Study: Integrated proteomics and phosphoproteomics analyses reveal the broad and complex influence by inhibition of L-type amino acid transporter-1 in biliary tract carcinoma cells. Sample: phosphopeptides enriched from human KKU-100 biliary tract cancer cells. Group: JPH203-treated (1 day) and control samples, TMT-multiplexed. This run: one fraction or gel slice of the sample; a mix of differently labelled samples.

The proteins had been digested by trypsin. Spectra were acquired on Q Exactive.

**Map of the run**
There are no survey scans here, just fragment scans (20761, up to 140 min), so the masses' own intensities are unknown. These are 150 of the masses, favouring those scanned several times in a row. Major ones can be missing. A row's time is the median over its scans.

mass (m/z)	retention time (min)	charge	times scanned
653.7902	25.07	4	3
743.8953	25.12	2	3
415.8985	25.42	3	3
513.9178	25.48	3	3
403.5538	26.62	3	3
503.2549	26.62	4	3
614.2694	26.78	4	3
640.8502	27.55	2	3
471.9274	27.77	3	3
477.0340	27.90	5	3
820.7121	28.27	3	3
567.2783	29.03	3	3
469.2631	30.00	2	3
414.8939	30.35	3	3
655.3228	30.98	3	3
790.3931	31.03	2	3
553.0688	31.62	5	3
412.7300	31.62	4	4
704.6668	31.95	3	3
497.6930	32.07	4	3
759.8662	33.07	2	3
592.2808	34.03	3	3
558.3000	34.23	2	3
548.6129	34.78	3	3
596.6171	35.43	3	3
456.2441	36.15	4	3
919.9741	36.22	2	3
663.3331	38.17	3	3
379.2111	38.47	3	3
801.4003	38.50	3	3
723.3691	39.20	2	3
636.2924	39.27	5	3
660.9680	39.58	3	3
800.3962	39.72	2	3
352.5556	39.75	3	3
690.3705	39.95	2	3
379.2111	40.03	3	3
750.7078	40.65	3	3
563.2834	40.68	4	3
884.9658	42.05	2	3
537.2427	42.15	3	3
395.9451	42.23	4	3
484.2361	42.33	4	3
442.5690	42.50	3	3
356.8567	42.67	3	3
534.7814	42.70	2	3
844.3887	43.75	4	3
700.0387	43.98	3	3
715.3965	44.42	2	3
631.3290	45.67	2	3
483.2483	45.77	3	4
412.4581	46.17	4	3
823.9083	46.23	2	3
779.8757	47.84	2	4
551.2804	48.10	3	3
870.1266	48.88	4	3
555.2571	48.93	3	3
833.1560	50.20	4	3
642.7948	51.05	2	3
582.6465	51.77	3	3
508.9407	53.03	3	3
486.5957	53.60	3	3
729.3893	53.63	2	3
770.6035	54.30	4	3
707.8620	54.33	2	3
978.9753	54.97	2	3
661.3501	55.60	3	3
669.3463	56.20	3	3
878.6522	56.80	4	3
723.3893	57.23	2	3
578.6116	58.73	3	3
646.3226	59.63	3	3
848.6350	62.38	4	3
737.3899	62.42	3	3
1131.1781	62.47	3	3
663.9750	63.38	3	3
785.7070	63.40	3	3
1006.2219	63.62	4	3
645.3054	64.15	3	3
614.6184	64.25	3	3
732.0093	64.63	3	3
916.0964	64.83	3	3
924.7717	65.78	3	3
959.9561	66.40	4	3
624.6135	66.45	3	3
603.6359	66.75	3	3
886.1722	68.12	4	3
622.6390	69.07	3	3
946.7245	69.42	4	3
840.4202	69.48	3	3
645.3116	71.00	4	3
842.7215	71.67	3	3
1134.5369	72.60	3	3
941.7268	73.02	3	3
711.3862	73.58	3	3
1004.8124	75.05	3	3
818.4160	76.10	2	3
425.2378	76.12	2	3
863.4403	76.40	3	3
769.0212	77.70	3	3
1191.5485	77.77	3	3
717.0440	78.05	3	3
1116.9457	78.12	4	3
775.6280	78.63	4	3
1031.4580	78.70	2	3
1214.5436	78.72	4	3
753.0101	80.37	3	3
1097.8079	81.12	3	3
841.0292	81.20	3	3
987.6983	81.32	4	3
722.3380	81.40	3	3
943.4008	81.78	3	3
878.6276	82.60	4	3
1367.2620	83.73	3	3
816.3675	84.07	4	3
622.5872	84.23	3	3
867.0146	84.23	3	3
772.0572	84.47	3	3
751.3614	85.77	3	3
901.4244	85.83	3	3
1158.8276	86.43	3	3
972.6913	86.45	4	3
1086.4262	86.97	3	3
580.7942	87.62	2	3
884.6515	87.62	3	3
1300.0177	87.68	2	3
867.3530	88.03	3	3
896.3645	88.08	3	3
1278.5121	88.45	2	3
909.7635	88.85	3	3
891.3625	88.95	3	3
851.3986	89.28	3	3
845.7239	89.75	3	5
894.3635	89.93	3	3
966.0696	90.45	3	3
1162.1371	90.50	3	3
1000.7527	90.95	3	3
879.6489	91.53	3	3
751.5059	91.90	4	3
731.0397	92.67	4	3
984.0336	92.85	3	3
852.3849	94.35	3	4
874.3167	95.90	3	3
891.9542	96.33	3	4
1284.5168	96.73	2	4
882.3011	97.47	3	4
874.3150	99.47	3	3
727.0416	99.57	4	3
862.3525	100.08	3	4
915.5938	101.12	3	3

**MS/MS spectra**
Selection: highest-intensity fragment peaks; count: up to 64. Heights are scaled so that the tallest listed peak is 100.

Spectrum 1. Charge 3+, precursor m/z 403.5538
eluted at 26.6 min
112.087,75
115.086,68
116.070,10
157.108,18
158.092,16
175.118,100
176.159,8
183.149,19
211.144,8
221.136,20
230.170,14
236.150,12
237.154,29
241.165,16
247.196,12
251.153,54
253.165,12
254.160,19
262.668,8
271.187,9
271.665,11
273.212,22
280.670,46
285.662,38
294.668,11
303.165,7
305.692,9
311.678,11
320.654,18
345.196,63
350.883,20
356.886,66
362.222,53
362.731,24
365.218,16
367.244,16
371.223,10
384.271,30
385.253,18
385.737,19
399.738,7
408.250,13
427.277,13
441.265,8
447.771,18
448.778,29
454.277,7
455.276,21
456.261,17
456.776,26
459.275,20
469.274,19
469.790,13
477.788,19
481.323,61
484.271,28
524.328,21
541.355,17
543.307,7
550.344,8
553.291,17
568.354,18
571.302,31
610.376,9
Peak annotations:
112.087: Imm-R-NH3
157.108: y1-H2O
158.092: y1-NH3
175.118: y1
230.170: intact tag
251.153: b2²⁺
262.668: y4-NH3²⁺
285.662: b3-H3PO4²⁺
305.692: y5-H3PO4²⁺
345.196: b1
367.244: int. PLR
427.277: y3-NH3
484.271: b2-NH3
524.328: y4-NH3
541.355: y4
610.376: y5-H3PO4
Proposed peptide: [TMT6plex]-DRS[Phospho]PLRR
Confidence: 95%
From: RNA-binding protein 14 (RBM14, Q96PK6) (or a close relative)

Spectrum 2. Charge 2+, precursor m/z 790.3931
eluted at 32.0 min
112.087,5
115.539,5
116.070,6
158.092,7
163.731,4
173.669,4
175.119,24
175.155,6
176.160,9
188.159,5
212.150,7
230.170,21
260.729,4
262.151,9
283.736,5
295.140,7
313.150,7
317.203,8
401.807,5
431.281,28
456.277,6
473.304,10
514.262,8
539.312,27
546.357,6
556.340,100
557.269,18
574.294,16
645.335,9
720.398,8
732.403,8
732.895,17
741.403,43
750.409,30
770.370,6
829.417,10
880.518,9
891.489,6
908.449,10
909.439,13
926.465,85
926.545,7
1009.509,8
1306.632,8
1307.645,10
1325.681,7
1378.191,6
Peak annotations:
112.087: Imm-R-NH3
158.092: y1-NH3
175.119: y1
230.170: intact tag
262.151: y2
295.140: int. PSQ-H2O
313.150: int. PSQ
317.203: b1
456.277: b2-NH3
473.304: b2
556.340: b3-H3PO4
557.269: y5-NH3
574.294: y5
645.335: y6
741.403: precursor-H3PO4²⁺
829.417: y8
909.439: y9-NH3
926.465: y9
1009.509: y10-H3PO4
Proposed peptide: [TMT6plex]-SRT[Phospho]PPSAPSQSR
Confidence: 99%
From: Serine/arginine repetitive matrix protein 2 (SRRM2, Q9UQ35)

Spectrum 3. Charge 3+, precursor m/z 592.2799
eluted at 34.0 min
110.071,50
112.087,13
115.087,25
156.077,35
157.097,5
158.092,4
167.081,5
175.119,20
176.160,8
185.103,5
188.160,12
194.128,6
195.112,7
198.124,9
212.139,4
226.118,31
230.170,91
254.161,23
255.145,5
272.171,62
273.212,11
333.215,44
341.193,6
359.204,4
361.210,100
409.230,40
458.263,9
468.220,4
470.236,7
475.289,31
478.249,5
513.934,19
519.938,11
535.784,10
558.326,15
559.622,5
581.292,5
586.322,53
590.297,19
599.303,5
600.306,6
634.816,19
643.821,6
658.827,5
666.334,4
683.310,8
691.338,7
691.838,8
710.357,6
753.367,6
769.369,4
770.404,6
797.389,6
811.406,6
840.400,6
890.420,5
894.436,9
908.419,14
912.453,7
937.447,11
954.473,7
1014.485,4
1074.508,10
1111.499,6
Peak annotations:
110.071: Imm-H
112.087: Imm-R-NH3
156.077: y1
198.124: int. PQ-CO
226.118: int. PQ
230.170: intact tag
254.161: int. PR
333.215: a1
361.210: b1
409.230: y3
458.263: b2
478.249: y4-H3PO4
535.784: b8²⁺
558.326: a3
559.622: precursor-H3PO4³⁺
586.322: b3
600.306: b9²⁺
634.816: b10-H3PO4²⁺
658.827: y12-H3PO4²⁺
770.404: b5
Proposed peptide: [TMT6plex]-MPQPSSGRES[Phospho]PRH
Confidence: 99%
From: Isoform 2 of NADH dehydrogenase [ubiquinone] flavoprotein 3, mitochondrial (NDUFV3, P56181-2) (or a close relative)

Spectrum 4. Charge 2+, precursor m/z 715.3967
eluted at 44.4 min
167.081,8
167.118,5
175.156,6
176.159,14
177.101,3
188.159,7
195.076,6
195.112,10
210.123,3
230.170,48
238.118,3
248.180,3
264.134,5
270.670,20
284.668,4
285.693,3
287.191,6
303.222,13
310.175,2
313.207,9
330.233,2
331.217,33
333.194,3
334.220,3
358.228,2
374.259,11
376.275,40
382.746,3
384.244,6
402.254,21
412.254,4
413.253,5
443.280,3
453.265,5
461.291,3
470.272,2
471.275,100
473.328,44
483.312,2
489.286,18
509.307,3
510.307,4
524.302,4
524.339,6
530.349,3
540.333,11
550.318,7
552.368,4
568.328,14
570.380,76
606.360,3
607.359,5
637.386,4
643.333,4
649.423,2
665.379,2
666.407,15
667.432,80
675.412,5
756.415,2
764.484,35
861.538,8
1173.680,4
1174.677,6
Peak annotations:
167.118: int. PP-CO
195.112: int. PP
230.170: intact tag
303.222: a1
331.217: b1
334.220: y4²⁺
374.259: a2
376.275: y1
382.746: y5²⁺
384.244: b2-H2O
402.254: b2
471.275: b3-H3PO4
473.328: y2
552.368: y3-H2O
568.328: b4-H3PO4
570.380: y3
649.423: y4-H2O
665.379: b5-H3PO4
666.407: precursor-H3PO4²⁺
667.432: y4
764.484: y5
861.538: y6
Proposed peptide: [TMT6plex]-TAS[Phospho]PPPPPK[TMT6plex]
Confidence: 99%
From: Serine/arginine repetitive matrix protein 1 (SRRM1, Q8IYB3)

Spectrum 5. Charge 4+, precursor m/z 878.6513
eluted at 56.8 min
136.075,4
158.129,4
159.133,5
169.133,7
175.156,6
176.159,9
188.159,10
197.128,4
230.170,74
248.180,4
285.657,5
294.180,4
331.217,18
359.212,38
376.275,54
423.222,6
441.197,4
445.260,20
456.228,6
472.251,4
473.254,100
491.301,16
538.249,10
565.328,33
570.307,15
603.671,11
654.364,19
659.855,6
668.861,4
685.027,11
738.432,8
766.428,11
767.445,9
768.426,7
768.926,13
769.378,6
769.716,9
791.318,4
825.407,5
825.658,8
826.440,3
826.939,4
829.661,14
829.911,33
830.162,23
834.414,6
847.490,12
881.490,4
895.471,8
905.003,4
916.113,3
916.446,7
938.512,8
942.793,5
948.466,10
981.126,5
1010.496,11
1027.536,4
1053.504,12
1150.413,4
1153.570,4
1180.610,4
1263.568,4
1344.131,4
Peak annotations:
136.075: Imm-Y
169.133: int. PV-CO
197.128: int. PV
230.170: intact tag
294.180: int. PPV
331.217: a1
359.212: b1
376.275: y1
423.222: int. PPVE
441.197: int. PVED
445.260: a2
456.228: b2-NH3
473.254: b2
491.301: y2
538.249: int. PPVED
565.328: y10³⁺
570.307: b3
603.671: y11³⁺
654.364: y3
659.855: y9-H2O²⁺
668.861: y9²⁺
685.027: y13³⁺
738.432: a5
766.428: b5
767.445: y4
847.490: y10²⁺
881.490: y5
895.471: b6
905.003: y11²⁺
938.512: y6
1010.496: b7
1180.610: y8
Proposed peptide: [TMT6plex]-ENPPVEDS[Phospho]S[Phospho]DEDDK[TMT6plex]RNQGNLYDK[TMT6plex]
Confidence: 99%
From: Dolichyl-diphosphooligosaccharide--protein glycosyltransferase subunit STT3B (STT3B, Q8TCJ2)

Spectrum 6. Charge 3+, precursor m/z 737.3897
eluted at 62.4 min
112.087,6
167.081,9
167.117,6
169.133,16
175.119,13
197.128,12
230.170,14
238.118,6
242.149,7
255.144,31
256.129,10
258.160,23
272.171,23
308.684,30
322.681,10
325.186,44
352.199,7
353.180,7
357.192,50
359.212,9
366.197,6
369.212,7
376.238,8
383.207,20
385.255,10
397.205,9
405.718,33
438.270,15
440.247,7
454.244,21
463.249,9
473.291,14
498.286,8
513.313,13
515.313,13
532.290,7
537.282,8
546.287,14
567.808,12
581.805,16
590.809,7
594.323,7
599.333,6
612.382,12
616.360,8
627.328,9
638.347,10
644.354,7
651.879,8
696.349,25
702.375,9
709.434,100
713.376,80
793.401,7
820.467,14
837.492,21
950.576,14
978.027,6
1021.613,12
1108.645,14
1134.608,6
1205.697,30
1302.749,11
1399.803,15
Peak annotations:
112.087: Imm-R-NH3
169.133: int. PV-CO
175.119: y1
197.128: int. PV
230.170: intact tag
238.118: int. PSA-H2O
242.149: int. LQ
255.144: y2-NH3
256.129: int. PSA
258.160: b2²⁺
272.171: y2
322.681: b3²⁺
325.186: int. QPV
353.180: int. PPSA
357.192: b4-H3PO4²⁺
359.212: b1
369.212: int. PSAL
385.255: y3
405.718: b5-H3PO4²⁺
438.270: int. LQPV
454.244: b6-H3PO4²⁺
498.286: b2-NH3
513.313: y4
515.313: b2
546.287: b8-H3PO4²⁺
581.805: b9-H3PO4²⁺
594.323: int. PPSALQ
612.382: y5
616.360: a3
627.328: b3-NH3
638.347: b10-H3PO4²⁺
644.354: b3
651.879: y12²⁺
702.375: b11-H3PO4²⁺
709.434: y6
713.376: b4-H3PO4
820.467: y7-NH3
837.492: y7
950.576: y8
1021.613: y9
1108.645: y10
1205.697: y11
1302.749: y12
1399.803: y13
Proposed peptide: [TMT6plex]-ERES[Phospho]PPPSALQPVQLPR
Confidence: 99%
From: Myb-related transcription factor, partner of profilin (MYPOP, Q86VE0)

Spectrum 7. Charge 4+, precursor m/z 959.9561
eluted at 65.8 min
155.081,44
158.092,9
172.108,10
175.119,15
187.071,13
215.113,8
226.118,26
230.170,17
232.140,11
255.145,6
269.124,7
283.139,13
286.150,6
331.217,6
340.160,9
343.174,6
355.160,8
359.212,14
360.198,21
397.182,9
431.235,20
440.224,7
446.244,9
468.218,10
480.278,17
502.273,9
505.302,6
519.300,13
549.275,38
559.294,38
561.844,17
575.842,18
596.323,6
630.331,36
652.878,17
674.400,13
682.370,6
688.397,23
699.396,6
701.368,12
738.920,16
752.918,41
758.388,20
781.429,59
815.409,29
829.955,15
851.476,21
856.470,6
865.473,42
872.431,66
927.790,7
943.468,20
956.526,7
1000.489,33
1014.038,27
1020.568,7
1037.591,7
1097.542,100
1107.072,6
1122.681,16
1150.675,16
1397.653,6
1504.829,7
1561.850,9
Peak annotations:
155.081: int. PG
158.092: y1-NH3
175.119: y1
187.071: int. EG
215.113: y2-NH3
226.118: int. PGA
230.170: intact tag
232.140: y2
283.139: int. PGAG
286.150: y3-NH3
331.217: a1
340.160: int. PGAGG
343.174: y4-NH3
355.160: int. PGAE
359.212: b1
360.198: y4
397.182: int. PGAGGG
431.235: y5
446.244: b2
502.273: y6
519.300: b7²⁺
549.275: y15²⁺
559.294: y7
575.842: b8²⁺
630.331: y8
652.878: b10²⁺
682.370: b4-NH3
688.397: b11²⁺
699.396: b4
701.368: y9
752.918: b12²⁺
758.388: y10
781.429: b13²⁺
815.409: y11
829.955: b14²⁺
856.470: b15-H2O²⁺
865.473: b15²⁺
872.431: y12
943.468: y13
956.526: b17-H3PO4²⁺
1000.489: y14
1014.038: b18-H3PO4²⁺
1020.568: b7-NH3
1037.591: b7
1097.542: y15
1107.072: b20-H3PO4²⁺
1122.681: a8
1150.675: b8
1397.653: y19
1504.829: b12
1561.850: b13
Proposed peptide: [TMT6plex]-ESPRPLQLPGAEGPAIS[Phospho]DGEEGGGEPGAGGGAAGAAGAGR
Confidence: 99%
From: La-related protein 1 (LARP1, Q6PKG0)

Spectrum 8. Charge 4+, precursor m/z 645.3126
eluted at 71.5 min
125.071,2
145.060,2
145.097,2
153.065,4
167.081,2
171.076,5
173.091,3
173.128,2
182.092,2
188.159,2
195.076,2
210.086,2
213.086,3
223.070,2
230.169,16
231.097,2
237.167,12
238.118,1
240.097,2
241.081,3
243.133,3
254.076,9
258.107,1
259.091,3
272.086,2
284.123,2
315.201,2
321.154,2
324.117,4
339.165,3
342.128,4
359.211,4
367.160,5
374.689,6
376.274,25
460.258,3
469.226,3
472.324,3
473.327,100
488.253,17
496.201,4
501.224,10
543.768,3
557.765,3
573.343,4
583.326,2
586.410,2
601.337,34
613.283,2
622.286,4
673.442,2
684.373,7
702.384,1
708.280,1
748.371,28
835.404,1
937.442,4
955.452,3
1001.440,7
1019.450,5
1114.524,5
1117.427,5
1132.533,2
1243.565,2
Peak annotations:
145.060: int. GS
145.097: int. TA-CO
173.091: int. TA
213.086: int. ET-H2O
230.169: intact tag
231.097: int. ET
237.167: y2²⁺
241.081: int. EE-H2O
243.133: int. EL
259.091: int. EE
359.211: b1
376.274: y1
460.258: a2
473.327: y2
488.253: b2
573.343: a3
583.326: b3-H2O
586.410: y3
601.337: b3
673.442: y4
684.373: b4-CH4SO
748.371: b4
835.404: b5
1019.450: b7-H3PO4
1117.427: b7
1132.533: b8-H3PO4
Proposed peptide: [TMT6plex]-EELM[Oxidation]SS[Phospho]DLEETAGSTSIPK[TMT6plex]
Confidence: 85%
Lower-ranked matches: [TMT6plex]-EELM[Oxidation]S[Phospho]SDLEETAGSTSIPK[TMT6plex] (5%)
From: Nucleolar protein 56 (NOP56, O00567)

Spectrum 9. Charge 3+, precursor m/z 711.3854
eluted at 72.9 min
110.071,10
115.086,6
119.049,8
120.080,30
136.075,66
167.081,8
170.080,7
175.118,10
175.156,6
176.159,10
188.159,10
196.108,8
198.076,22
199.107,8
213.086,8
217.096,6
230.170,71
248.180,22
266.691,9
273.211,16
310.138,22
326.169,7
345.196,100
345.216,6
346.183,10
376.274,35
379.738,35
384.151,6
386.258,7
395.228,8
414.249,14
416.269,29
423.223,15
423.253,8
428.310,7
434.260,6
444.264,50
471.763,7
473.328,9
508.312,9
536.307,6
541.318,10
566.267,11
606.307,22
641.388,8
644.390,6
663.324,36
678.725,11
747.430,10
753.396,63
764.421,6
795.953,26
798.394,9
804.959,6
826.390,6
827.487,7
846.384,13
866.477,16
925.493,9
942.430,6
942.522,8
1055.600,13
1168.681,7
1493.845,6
Peak annotations:
213.086: int. PD
230.170: intact tag
266.691: y2²⁺
310.138: int. PPD
326.169: int. PDI
345.196: b1
376.274: y1
379.738: y4²⁺
414.249: y5-H3PO4²⁺
416.269: a2
423.223: int. PPDI
444.264: b2
471.763: y6-H3PO4²⁺
536.307: int. PPDIL
541.318: b3
641.388: y9-H3PO4²⁺
644.390: y3-NH3
678.725: precursor-H3PO4³⁺
747.430: y11-H3PO4²⁺
753.396: b5
795.953: y12-H3PO4²⁺
827.487: y5-H3PO4
866.477: b6
942.522: y6-H3PO4
1055.600: y7-H3PO4
1168.681: y8-H3PO4
1493.845: y11-H3PO4
Proposed peptide: [TMT6plex]-DVPPDILLDS[Phospho]PERK[TMT6plex]
Confidence: 99%
From: Nipped-B-like protein (NIPBL, Q6KC79)

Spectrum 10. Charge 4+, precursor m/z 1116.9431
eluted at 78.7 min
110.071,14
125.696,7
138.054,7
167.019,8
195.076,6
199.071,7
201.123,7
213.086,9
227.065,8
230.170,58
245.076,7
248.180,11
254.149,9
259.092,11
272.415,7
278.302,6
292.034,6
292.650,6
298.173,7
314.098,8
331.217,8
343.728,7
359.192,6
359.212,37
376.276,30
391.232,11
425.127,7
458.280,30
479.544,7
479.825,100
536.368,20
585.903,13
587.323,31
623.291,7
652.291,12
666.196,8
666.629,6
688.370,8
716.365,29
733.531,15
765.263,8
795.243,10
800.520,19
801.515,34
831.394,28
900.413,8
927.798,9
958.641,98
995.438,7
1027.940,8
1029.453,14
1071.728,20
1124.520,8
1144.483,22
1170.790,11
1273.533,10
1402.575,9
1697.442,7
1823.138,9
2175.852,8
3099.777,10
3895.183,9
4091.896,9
Peak annotations:
227.065: int. ED-H2O
230.170: intact tag
245.076: int. ED
259.092: int. EE
331.217: a1
359.212: b1
376.276: y1
458.280: b2
479.825: y4²⁺
536.368: y5²⁺
585.903: y6²⁺
587.323: b3
688.370: a4
716.365: b4
733.531: y2
831.394: b5
900.413: b6-H3PO4
958.641: y4
1029.453: b7-H3PO4
1071.728: y5
1144.483: b8-H3PO4
1170.790: y6
1273.533: b9-H3PO4
1402.575: b10-H3PO4
Proposed peptide: [TMT6plex]-EVEEDS[Phospho]EDEEM[Oxidation]S[Phospho]EDEEDDS[Phospho]S[Phospho]GEEVVIPQK[TMT6plex]K[TMT6plex]
Confidence: 98%
From: Nucleolin (NCL, P19338)

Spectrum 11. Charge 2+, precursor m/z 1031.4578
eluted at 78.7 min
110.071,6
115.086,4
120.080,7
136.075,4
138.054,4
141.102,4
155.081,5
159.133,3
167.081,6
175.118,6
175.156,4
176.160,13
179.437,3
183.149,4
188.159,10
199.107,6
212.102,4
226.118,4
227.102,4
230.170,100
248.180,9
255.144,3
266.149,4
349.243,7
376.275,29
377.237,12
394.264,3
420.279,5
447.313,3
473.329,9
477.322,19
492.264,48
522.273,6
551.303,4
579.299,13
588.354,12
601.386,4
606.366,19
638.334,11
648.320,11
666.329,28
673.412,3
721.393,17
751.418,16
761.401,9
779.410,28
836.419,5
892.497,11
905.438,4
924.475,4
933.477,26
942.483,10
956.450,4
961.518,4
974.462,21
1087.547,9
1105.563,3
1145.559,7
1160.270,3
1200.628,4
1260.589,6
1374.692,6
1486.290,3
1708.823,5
Peak annotations:
120.080: Imm-F
230.170: intact tag
349.243: a1
376.275: y1
377.237: b1
477.322: y2
492.264: b2
551.303: a3
579.299: b3
588.354: y3-H2O
606.366: y3
638.334: a4
648.320: b4-H2O
666.329: b4
721.393: y4
751.418: a5
761.401: b5-H2O
779.410: b5
836.419: y5
892.497: b6
905.438: y6-H3PO4
961.518: b7-H3PO4
Proposed peptide: [TMT6plex]-FDSSLLS[Phospho]S[Phospho]DDETK[TMT6plex]
Confidence: 99%
From: DNA excision repair protein ERCC-5 (ERCC5, P28715)

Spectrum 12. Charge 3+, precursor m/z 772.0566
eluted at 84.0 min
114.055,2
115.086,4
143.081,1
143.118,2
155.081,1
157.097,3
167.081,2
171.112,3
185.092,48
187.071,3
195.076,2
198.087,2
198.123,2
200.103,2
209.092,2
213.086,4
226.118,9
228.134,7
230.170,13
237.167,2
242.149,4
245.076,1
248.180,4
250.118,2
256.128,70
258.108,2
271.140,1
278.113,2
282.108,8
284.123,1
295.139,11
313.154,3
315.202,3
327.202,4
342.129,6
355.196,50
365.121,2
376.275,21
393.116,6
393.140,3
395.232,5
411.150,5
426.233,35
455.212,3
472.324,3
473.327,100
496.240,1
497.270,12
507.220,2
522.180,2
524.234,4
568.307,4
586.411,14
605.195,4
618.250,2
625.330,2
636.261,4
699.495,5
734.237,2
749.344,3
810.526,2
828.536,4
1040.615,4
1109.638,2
Peak annotations:
114.055: b1
115.086: int. AA-CO
143.081: int. AA
143.118: int. AV-CO
157.097: a2
167.081: b2-H2O
171.112: int. AV
185.092: b2
187.071: int. GE
198.123: int. PQ-CO
200.103: int. AAG
213.086: int. PD
226.118: int. PQ
228.134: a3
230.170: intact tag
237.167: y2²⁺
242.149: int. AAV
245.076: int. DE
256.128: b3
258.108: int. AGE
271.140: int. AAAG
284.123: int. GEP
327.202: a4
342.129: int. PDE
355.196: b4
376.275: y1
393.116: int. PQS[Phospho]
426.233: b5
455.212: int. PDEL
473.327: y2
497.270: b6
568.307: b7
586.411: y3
605.195: int. PQS[Phospho]PD
625.330: b8
699.495: y4
734.237: int. PQS[Phospho]PDE
810.526: y5-H2O
828.536: y5
1040.615: y7
1109.638: y8-H3PO4
Proposed peptide: [Acetyl]-AAAVAAAGAGEPQS[Phospho]PDELLPK[TMT6plex]
Confidence: 99%
From: Mitochondrial import receptor subunit TOM22 homolog (TOMM22, Q9NS69)

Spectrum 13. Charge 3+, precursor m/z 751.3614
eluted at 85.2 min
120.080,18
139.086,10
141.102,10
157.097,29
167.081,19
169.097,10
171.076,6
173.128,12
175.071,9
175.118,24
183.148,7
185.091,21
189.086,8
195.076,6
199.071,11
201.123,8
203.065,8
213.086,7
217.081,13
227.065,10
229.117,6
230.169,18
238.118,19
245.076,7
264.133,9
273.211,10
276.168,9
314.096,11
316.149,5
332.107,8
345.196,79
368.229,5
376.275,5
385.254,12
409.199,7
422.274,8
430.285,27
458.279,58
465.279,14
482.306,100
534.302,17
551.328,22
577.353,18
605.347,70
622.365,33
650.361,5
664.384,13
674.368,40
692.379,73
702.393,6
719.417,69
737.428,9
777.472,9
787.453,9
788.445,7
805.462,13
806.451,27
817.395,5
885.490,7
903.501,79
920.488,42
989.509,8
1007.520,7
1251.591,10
Peak annotations:
120.080: Imm-F
141.102: int. PA-CO
157.097: int. PS-CO
167.081: int. PS-H2O
169.097: int. PA
173.128: int. SL-CO
175.071: int. DS-CO
175.118: y1
185.091: int. PS
189.086: int. SE-CO
199.071: int. SE-H2O
201.123: int. SL
203.065: int. DS
213.086: int. DP
217.081: int. SE
227.065: int. ED-H2O
229.117: int. LD
230.169: intact tag
245.076: int. ED
276.168: y5-H3PO4²⁺
314.096: int. DSE-H2O
316.149: y5-H2O²⁺
332.107: int. DSE
345.196: b1
368.229: y3-NH3
385.254: y3
409.199: y7²⁺
430.285: a2
458.279: b2
465.279: y4-NH3
482.306: y4
551.328: y5-H3PO4
577.353: a3
605.347: b3
622.365: y6-H3PO4
664.384: a4
674.368: b4-H2O
692.379: b4
719.417: y7-H3PO4
777.472: a5
787.453: b5-H2O
805.462: b5
806.451: y8-H3PO4
817.395: y7
903.501: y9-H3PO4
920.488: b6
989.509: b7-H2O
1007.520: b7
1251.591: b9
Proposed peptide: [TMT6plex]-DLFSLDSEDPSPAS[Phospho]PPLR
Confidence: 99%
From: PAXIP1-associated glutamate-rich protein 1 (PAGR1, Q9BTK6)

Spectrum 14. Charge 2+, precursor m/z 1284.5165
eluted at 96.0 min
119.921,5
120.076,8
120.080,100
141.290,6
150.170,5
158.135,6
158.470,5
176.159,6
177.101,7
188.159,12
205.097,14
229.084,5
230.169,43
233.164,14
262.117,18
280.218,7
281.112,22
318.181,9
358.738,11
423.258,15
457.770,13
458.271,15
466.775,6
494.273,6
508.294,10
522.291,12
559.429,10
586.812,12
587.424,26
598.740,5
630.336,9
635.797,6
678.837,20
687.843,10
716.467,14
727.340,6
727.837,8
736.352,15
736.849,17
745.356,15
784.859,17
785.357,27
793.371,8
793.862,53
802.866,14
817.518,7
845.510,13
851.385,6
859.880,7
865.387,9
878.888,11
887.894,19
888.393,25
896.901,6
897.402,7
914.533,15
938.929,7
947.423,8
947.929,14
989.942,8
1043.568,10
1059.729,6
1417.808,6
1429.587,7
Peak annotations:
120.080: Imm-F
230.169: intact tag
262.117: int. GFG
281.112: y2
318.181: int. FGL
559.429: a1
587.424: b1
716.467: b2
727.837: b8-H3PO4²⁺
817.518: a3
845.510: b3
914.533: b4-H3PO4
1043.568: b5-H3PO4
Proposed peptide: [TMT6plex]-K[TMT6plex]EES[Phospho]EES[Phospho]DDDMGFGLFD
Confidence: 90%
From: Large ribosomal subunit protein P2 (RPLP2, P05387) (or a close relative)

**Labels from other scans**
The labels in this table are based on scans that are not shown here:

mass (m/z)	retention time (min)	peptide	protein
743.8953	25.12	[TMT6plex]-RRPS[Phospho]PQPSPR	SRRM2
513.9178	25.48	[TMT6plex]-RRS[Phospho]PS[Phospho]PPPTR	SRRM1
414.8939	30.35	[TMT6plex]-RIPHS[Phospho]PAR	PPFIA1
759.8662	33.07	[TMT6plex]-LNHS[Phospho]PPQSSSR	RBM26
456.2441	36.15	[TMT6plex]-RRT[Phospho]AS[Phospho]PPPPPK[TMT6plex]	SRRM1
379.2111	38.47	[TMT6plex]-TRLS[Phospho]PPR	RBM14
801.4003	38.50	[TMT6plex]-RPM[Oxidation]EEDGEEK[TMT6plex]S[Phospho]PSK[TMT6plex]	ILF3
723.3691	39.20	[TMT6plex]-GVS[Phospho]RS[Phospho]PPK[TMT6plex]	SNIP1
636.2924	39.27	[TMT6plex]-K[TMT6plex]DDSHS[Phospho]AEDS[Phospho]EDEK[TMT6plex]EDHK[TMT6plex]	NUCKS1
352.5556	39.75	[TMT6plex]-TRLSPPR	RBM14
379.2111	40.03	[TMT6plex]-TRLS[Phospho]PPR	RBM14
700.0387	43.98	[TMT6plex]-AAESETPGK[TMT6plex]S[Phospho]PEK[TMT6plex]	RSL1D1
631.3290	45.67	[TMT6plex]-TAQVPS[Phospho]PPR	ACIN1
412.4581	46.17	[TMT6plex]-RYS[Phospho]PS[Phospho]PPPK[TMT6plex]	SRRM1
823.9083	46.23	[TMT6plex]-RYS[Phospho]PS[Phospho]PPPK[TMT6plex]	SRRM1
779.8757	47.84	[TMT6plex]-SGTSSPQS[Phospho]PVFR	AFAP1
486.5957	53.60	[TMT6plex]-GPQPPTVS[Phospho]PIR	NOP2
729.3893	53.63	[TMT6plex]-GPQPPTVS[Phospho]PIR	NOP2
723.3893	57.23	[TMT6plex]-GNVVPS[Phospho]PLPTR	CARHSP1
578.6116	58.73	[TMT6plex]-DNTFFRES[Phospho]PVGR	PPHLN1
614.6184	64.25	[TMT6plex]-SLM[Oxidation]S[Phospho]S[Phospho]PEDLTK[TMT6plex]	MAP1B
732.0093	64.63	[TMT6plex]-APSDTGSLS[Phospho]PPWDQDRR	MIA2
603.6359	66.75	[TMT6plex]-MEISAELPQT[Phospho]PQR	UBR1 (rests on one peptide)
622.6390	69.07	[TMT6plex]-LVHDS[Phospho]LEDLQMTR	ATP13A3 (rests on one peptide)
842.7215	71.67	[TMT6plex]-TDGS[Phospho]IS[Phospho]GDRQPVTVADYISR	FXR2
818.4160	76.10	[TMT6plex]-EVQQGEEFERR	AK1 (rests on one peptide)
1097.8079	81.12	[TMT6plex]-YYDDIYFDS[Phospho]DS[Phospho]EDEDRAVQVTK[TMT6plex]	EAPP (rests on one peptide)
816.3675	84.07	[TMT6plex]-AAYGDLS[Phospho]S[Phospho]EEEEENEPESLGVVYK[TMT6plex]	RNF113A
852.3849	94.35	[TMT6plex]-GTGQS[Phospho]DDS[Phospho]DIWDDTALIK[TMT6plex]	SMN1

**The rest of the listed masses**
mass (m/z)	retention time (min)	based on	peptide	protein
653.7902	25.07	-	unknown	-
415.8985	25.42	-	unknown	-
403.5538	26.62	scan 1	[TMT6plex]-DRS[Phospho]PLRR	RBM14 (or a close relative)
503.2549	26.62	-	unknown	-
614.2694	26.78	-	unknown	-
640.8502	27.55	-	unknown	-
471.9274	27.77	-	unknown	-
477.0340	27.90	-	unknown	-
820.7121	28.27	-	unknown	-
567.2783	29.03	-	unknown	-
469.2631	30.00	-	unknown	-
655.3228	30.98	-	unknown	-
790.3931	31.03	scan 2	[TMT6plex]-SRT[Phospho]PPSAPSQSR	SRRM2
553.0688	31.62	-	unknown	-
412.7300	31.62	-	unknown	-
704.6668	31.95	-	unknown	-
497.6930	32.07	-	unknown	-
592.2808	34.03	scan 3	[TMT6plex]-MPQPSSGRES[Phospho]PRH	NDUFV3 (or a close relative)
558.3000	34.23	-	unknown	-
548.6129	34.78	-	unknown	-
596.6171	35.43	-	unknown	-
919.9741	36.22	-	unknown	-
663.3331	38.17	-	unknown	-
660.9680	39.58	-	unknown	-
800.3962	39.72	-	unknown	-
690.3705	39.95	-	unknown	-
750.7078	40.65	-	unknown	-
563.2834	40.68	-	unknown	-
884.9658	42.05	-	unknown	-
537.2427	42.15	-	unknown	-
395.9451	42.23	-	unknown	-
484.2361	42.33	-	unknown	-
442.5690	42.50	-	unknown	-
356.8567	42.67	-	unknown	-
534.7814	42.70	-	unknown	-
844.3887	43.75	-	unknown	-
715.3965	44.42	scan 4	[TMT6plex]-TAS[Phospho]PPPPPK[TMT6plex]	SRRM1
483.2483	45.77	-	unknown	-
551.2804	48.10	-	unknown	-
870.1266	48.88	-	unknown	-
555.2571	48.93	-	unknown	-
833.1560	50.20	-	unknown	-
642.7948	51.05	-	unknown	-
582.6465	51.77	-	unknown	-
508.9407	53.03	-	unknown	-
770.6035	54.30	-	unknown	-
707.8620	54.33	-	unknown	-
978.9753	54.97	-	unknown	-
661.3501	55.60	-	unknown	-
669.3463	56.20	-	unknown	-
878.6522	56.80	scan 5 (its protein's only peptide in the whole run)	[TMT6plex]-ENPPVEDS[Phospho]S[Phospho]DEDDK[TMT6plex]RNQGNLYDK[TMT6plex]	STT3B (rests on one peptide)
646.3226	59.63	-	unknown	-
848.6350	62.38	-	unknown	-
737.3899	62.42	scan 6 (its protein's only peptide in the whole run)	[TMT6plex]-ERES[Phospho]PPPSALQPVQLPR	MYPOP (rests on one peptide)
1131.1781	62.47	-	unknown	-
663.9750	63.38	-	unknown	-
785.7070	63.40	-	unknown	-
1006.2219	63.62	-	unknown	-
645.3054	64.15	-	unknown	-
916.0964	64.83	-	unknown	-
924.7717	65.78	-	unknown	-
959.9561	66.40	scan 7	[TMT6plex]-ESPRPLQLPGAEGPAIS[Phospho]DGEEGGGEPGAGGGAAGAAGAGR	LARP1
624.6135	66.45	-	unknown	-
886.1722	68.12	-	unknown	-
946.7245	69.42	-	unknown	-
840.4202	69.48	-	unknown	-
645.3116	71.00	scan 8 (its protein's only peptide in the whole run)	[TMT6plex]-EELM[Oxidation]SS[Phospho]DLEETAGSTSIPK[TMT6plex] (site uncertain)	NOP56 (rests on one peptide)
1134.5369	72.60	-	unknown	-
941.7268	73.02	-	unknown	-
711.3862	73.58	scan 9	[TMT6plex]-DVPPDILLDS[Phospho]PERK[TMT6plex]	NIPBL
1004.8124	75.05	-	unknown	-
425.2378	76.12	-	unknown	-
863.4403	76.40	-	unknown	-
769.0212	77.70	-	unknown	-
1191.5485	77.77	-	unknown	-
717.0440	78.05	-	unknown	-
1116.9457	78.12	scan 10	[TMT6plex]-EVEEDS[Phospho]EDEEM[Oxidation]S[Phospho]EDEEDDS[Phospho]S[Phospho]GEEVVIPQK[TMT6plex]K[TMT6plex]	NCL
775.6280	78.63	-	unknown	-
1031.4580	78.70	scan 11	[TMT6plex]-FDSSLLS[Phospho]S[Phospho]DDETK[TMT6plex]	ERCC5
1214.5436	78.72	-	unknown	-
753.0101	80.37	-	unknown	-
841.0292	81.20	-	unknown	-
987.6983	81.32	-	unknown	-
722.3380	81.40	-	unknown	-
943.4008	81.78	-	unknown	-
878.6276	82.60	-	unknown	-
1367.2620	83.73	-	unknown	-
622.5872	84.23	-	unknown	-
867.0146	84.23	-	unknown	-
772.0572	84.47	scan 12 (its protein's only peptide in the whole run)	[Acetyl]-AAAVAAAGAGEPQS[Phospho]PDELLPK[TMT6plex]	TOMM22 (rests on one peptide)
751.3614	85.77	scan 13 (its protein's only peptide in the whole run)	[TMT6plex]-DLFSLDSEDPSPAS[Phospho]PPLR	PAGR1 (rests on one peptide)
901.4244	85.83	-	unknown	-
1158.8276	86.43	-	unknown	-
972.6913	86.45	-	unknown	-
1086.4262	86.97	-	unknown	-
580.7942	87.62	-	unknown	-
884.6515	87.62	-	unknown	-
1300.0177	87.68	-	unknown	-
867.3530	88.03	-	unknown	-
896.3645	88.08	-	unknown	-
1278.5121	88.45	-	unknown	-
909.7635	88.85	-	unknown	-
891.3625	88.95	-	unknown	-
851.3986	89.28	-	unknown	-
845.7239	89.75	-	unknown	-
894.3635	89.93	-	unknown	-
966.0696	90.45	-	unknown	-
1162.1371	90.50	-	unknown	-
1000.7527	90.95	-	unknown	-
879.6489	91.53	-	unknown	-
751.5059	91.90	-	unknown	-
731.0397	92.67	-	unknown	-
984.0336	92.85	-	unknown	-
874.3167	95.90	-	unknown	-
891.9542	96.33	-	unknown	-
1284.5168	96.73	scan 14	[TMT6plex]-K[TMT6plex]EES[Phospho]EES[Phospho]DDDMGFGLFD	RPLP2 (or a close relative)
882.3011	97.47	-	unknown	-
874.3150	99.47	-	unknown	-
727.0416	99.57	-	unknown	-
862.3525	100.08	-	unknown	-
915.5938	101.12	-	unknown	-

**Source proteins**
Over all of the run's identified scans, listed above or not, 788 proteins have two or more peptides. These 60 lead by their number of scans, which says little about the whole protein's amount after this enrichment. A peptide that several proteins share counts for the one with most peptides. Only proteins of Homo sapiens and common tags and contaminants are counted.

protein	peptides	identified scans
Serine/arginine repetitive matrix protein 2 (SRRM2, Q9UQ35)	79	282
Serine/arginine repetitive matrix protein 1 (SRRM1, Q8IYB3)	30	168
Large ribosomal subunit protein P2 (RPLP2, P05387)	3	84
Nucleophosmin (NPM1, P06748)	12	50
Nuclear ubiquitous casein and cyclin-dependent kinase substrate 1 (NUCKS1, Q9H1E3)	8	43
Thyroid hormone receptor-associated protein 3 (THRAP3, Q9Y2W1)	11	42
Prelamin-A/C (LMNA, P02545)	9	42
Microtubule-associated protein 4 (MAP4, P27816)	9	40
Isoform 5 of Splicing factor 1 (SF1, Q15637-5)	5	40
Apoptotic chromatin condensation inducer in the nucleus (ACIN1, Q9UKV3)	8	39
Microtubule-associated protein 1B (MAP1B, P46821)	14	37
Bcl-2-associated transcription factor 1 (BCLAF1, Q9NYF8)	14	37
TP53-binding protein 1 (TP53BP1, Q12888)	15	36
Putative ribosomal protein uL10-like (RPLP0P6, Q8NHW5) (or a close relative)	2	36
Plectin (PLEC, Q15149)	11	30
Hepatoma-derived growth factor (HDGF, P51858)	5	30
Calcium-regulated heat-stable protein 1 (CARHSP1, Q9Y2V2)	3	30
Zinc finger CCCH domain-containing protein 13 (ZC3H13, Q5T200)	15	29
Keratin, type II cytoskeletal 8 (KRT8, P05787)	11	29
Nuclear receptor corepressor 2 (NCOR2, Q9Y618)	12	26
RNA-binding protein 14 (RBM14, Q96PK6)	4	26
La-related protein 1 (LARP1, Q6PKG0)	8	25
Elongation factor 1-delta (EEF1D, P29692)	7	25
RNA-binding protein 12B (RBM12B, Q8IXT5)	4	25
Sequestosome-1 (SQSTM1, Q13501)	9	24
Survival motor neuron protein (SMN1, Q16637)	2	24
Protein PML (PML, P29590)	6	23
High mobility group protein HMG-I/HMG-Y (HMGA1, P17096)	4	23
Neuroblast differentiation-associated protein AHNAK (AHNAK, Q09666)	9	22
WASH complex subunit 2A (WASHC2A, Q641Q2)	9	22
Matrin-3 (MATR3, P43243)	9	21
Splicing factor 3B subunit 1 (SF3B1, O75533)	13	20
Pleckstrin homology-like domain family B member 2 (PHLDB2, Q86SQ0)	9	20
Coiled-coil domain-containing protein 86 (CCDC86, Q9H6F5)	7	20
Forkhead box protein K1 (FOXK1, P85037)	5	20
Lamina-associated polypeptide 2, isoforms beta/gamma (TMPO, P42167)	5	20
Actin filament-associated protein 1 (AFAP1, Q8N556)	4	20
Protein scribble homolog (SCRIB, Q14160)	10	19
Peptidyl-prolyl cis-trans isomerase G (PPIG, Q13427)	9	19
TBC1 domain family member 10B (TBC1D10B, Q4KMP7)	6	19
Cytoplasmic dynein 1 heavy chain 1 (DYNC1H1, Q14204)	2	19
Histone H1.4 (H1-4, P10412)	3	18
RNA-binding protein 26 (RBM26, Q5T8P6)	3	18
182 kDa tankyrase-1-binding protein (TNKS1BP1, Q9C0C2)	12	17
Uncharacterized protein KIAA1671 (KIAA1671, Q9BY89)	11	17
28S rRNA (cytosine(4447)-C(5))-methyltransferase (NOP2, P46087)	4	17
cAMP-dependent protein kinase type I-alpha regulatory subunit (PRKAR1A, P10644)	3	17
Oxysterol-binding protein 1 (OSBP, P22059)	3	17
[F-actin]-monooxygenase MICAL3 (MICAL3, Q7RTP6)	10	16
Heat shock protein HSP 90-alpha (HSP90AA1, P07900)	9	16
MAP7 domain-containing protein 1 (MAP7D1, Q3KQU3)	7	16
Isoform 2 of Synaptopodin (SYNPO, Q8N3V7-2)	7	16
RNA-binding protein FXR2 (FXR2, P51116)	6	16
Calnexin (CANX, P27824)	6	16
Ubiquitin-associated protein 2-like (UBAP2L, Q14157)	3	16
Rho guanine nucleotide exchange factor 11 (ARHGEF11, O15085)	3	16
Supervillin (SVIL, O95425)	7	15
AF4/FMR2 family member 4 (AFF4, Q9UHB7)	6	15
Liprin-beta-1 (PPFIBP1, Q86W92)	5	15
Plasma membrane calcium-transporting ATPase 1 (ATP2B1, P20020)	5	15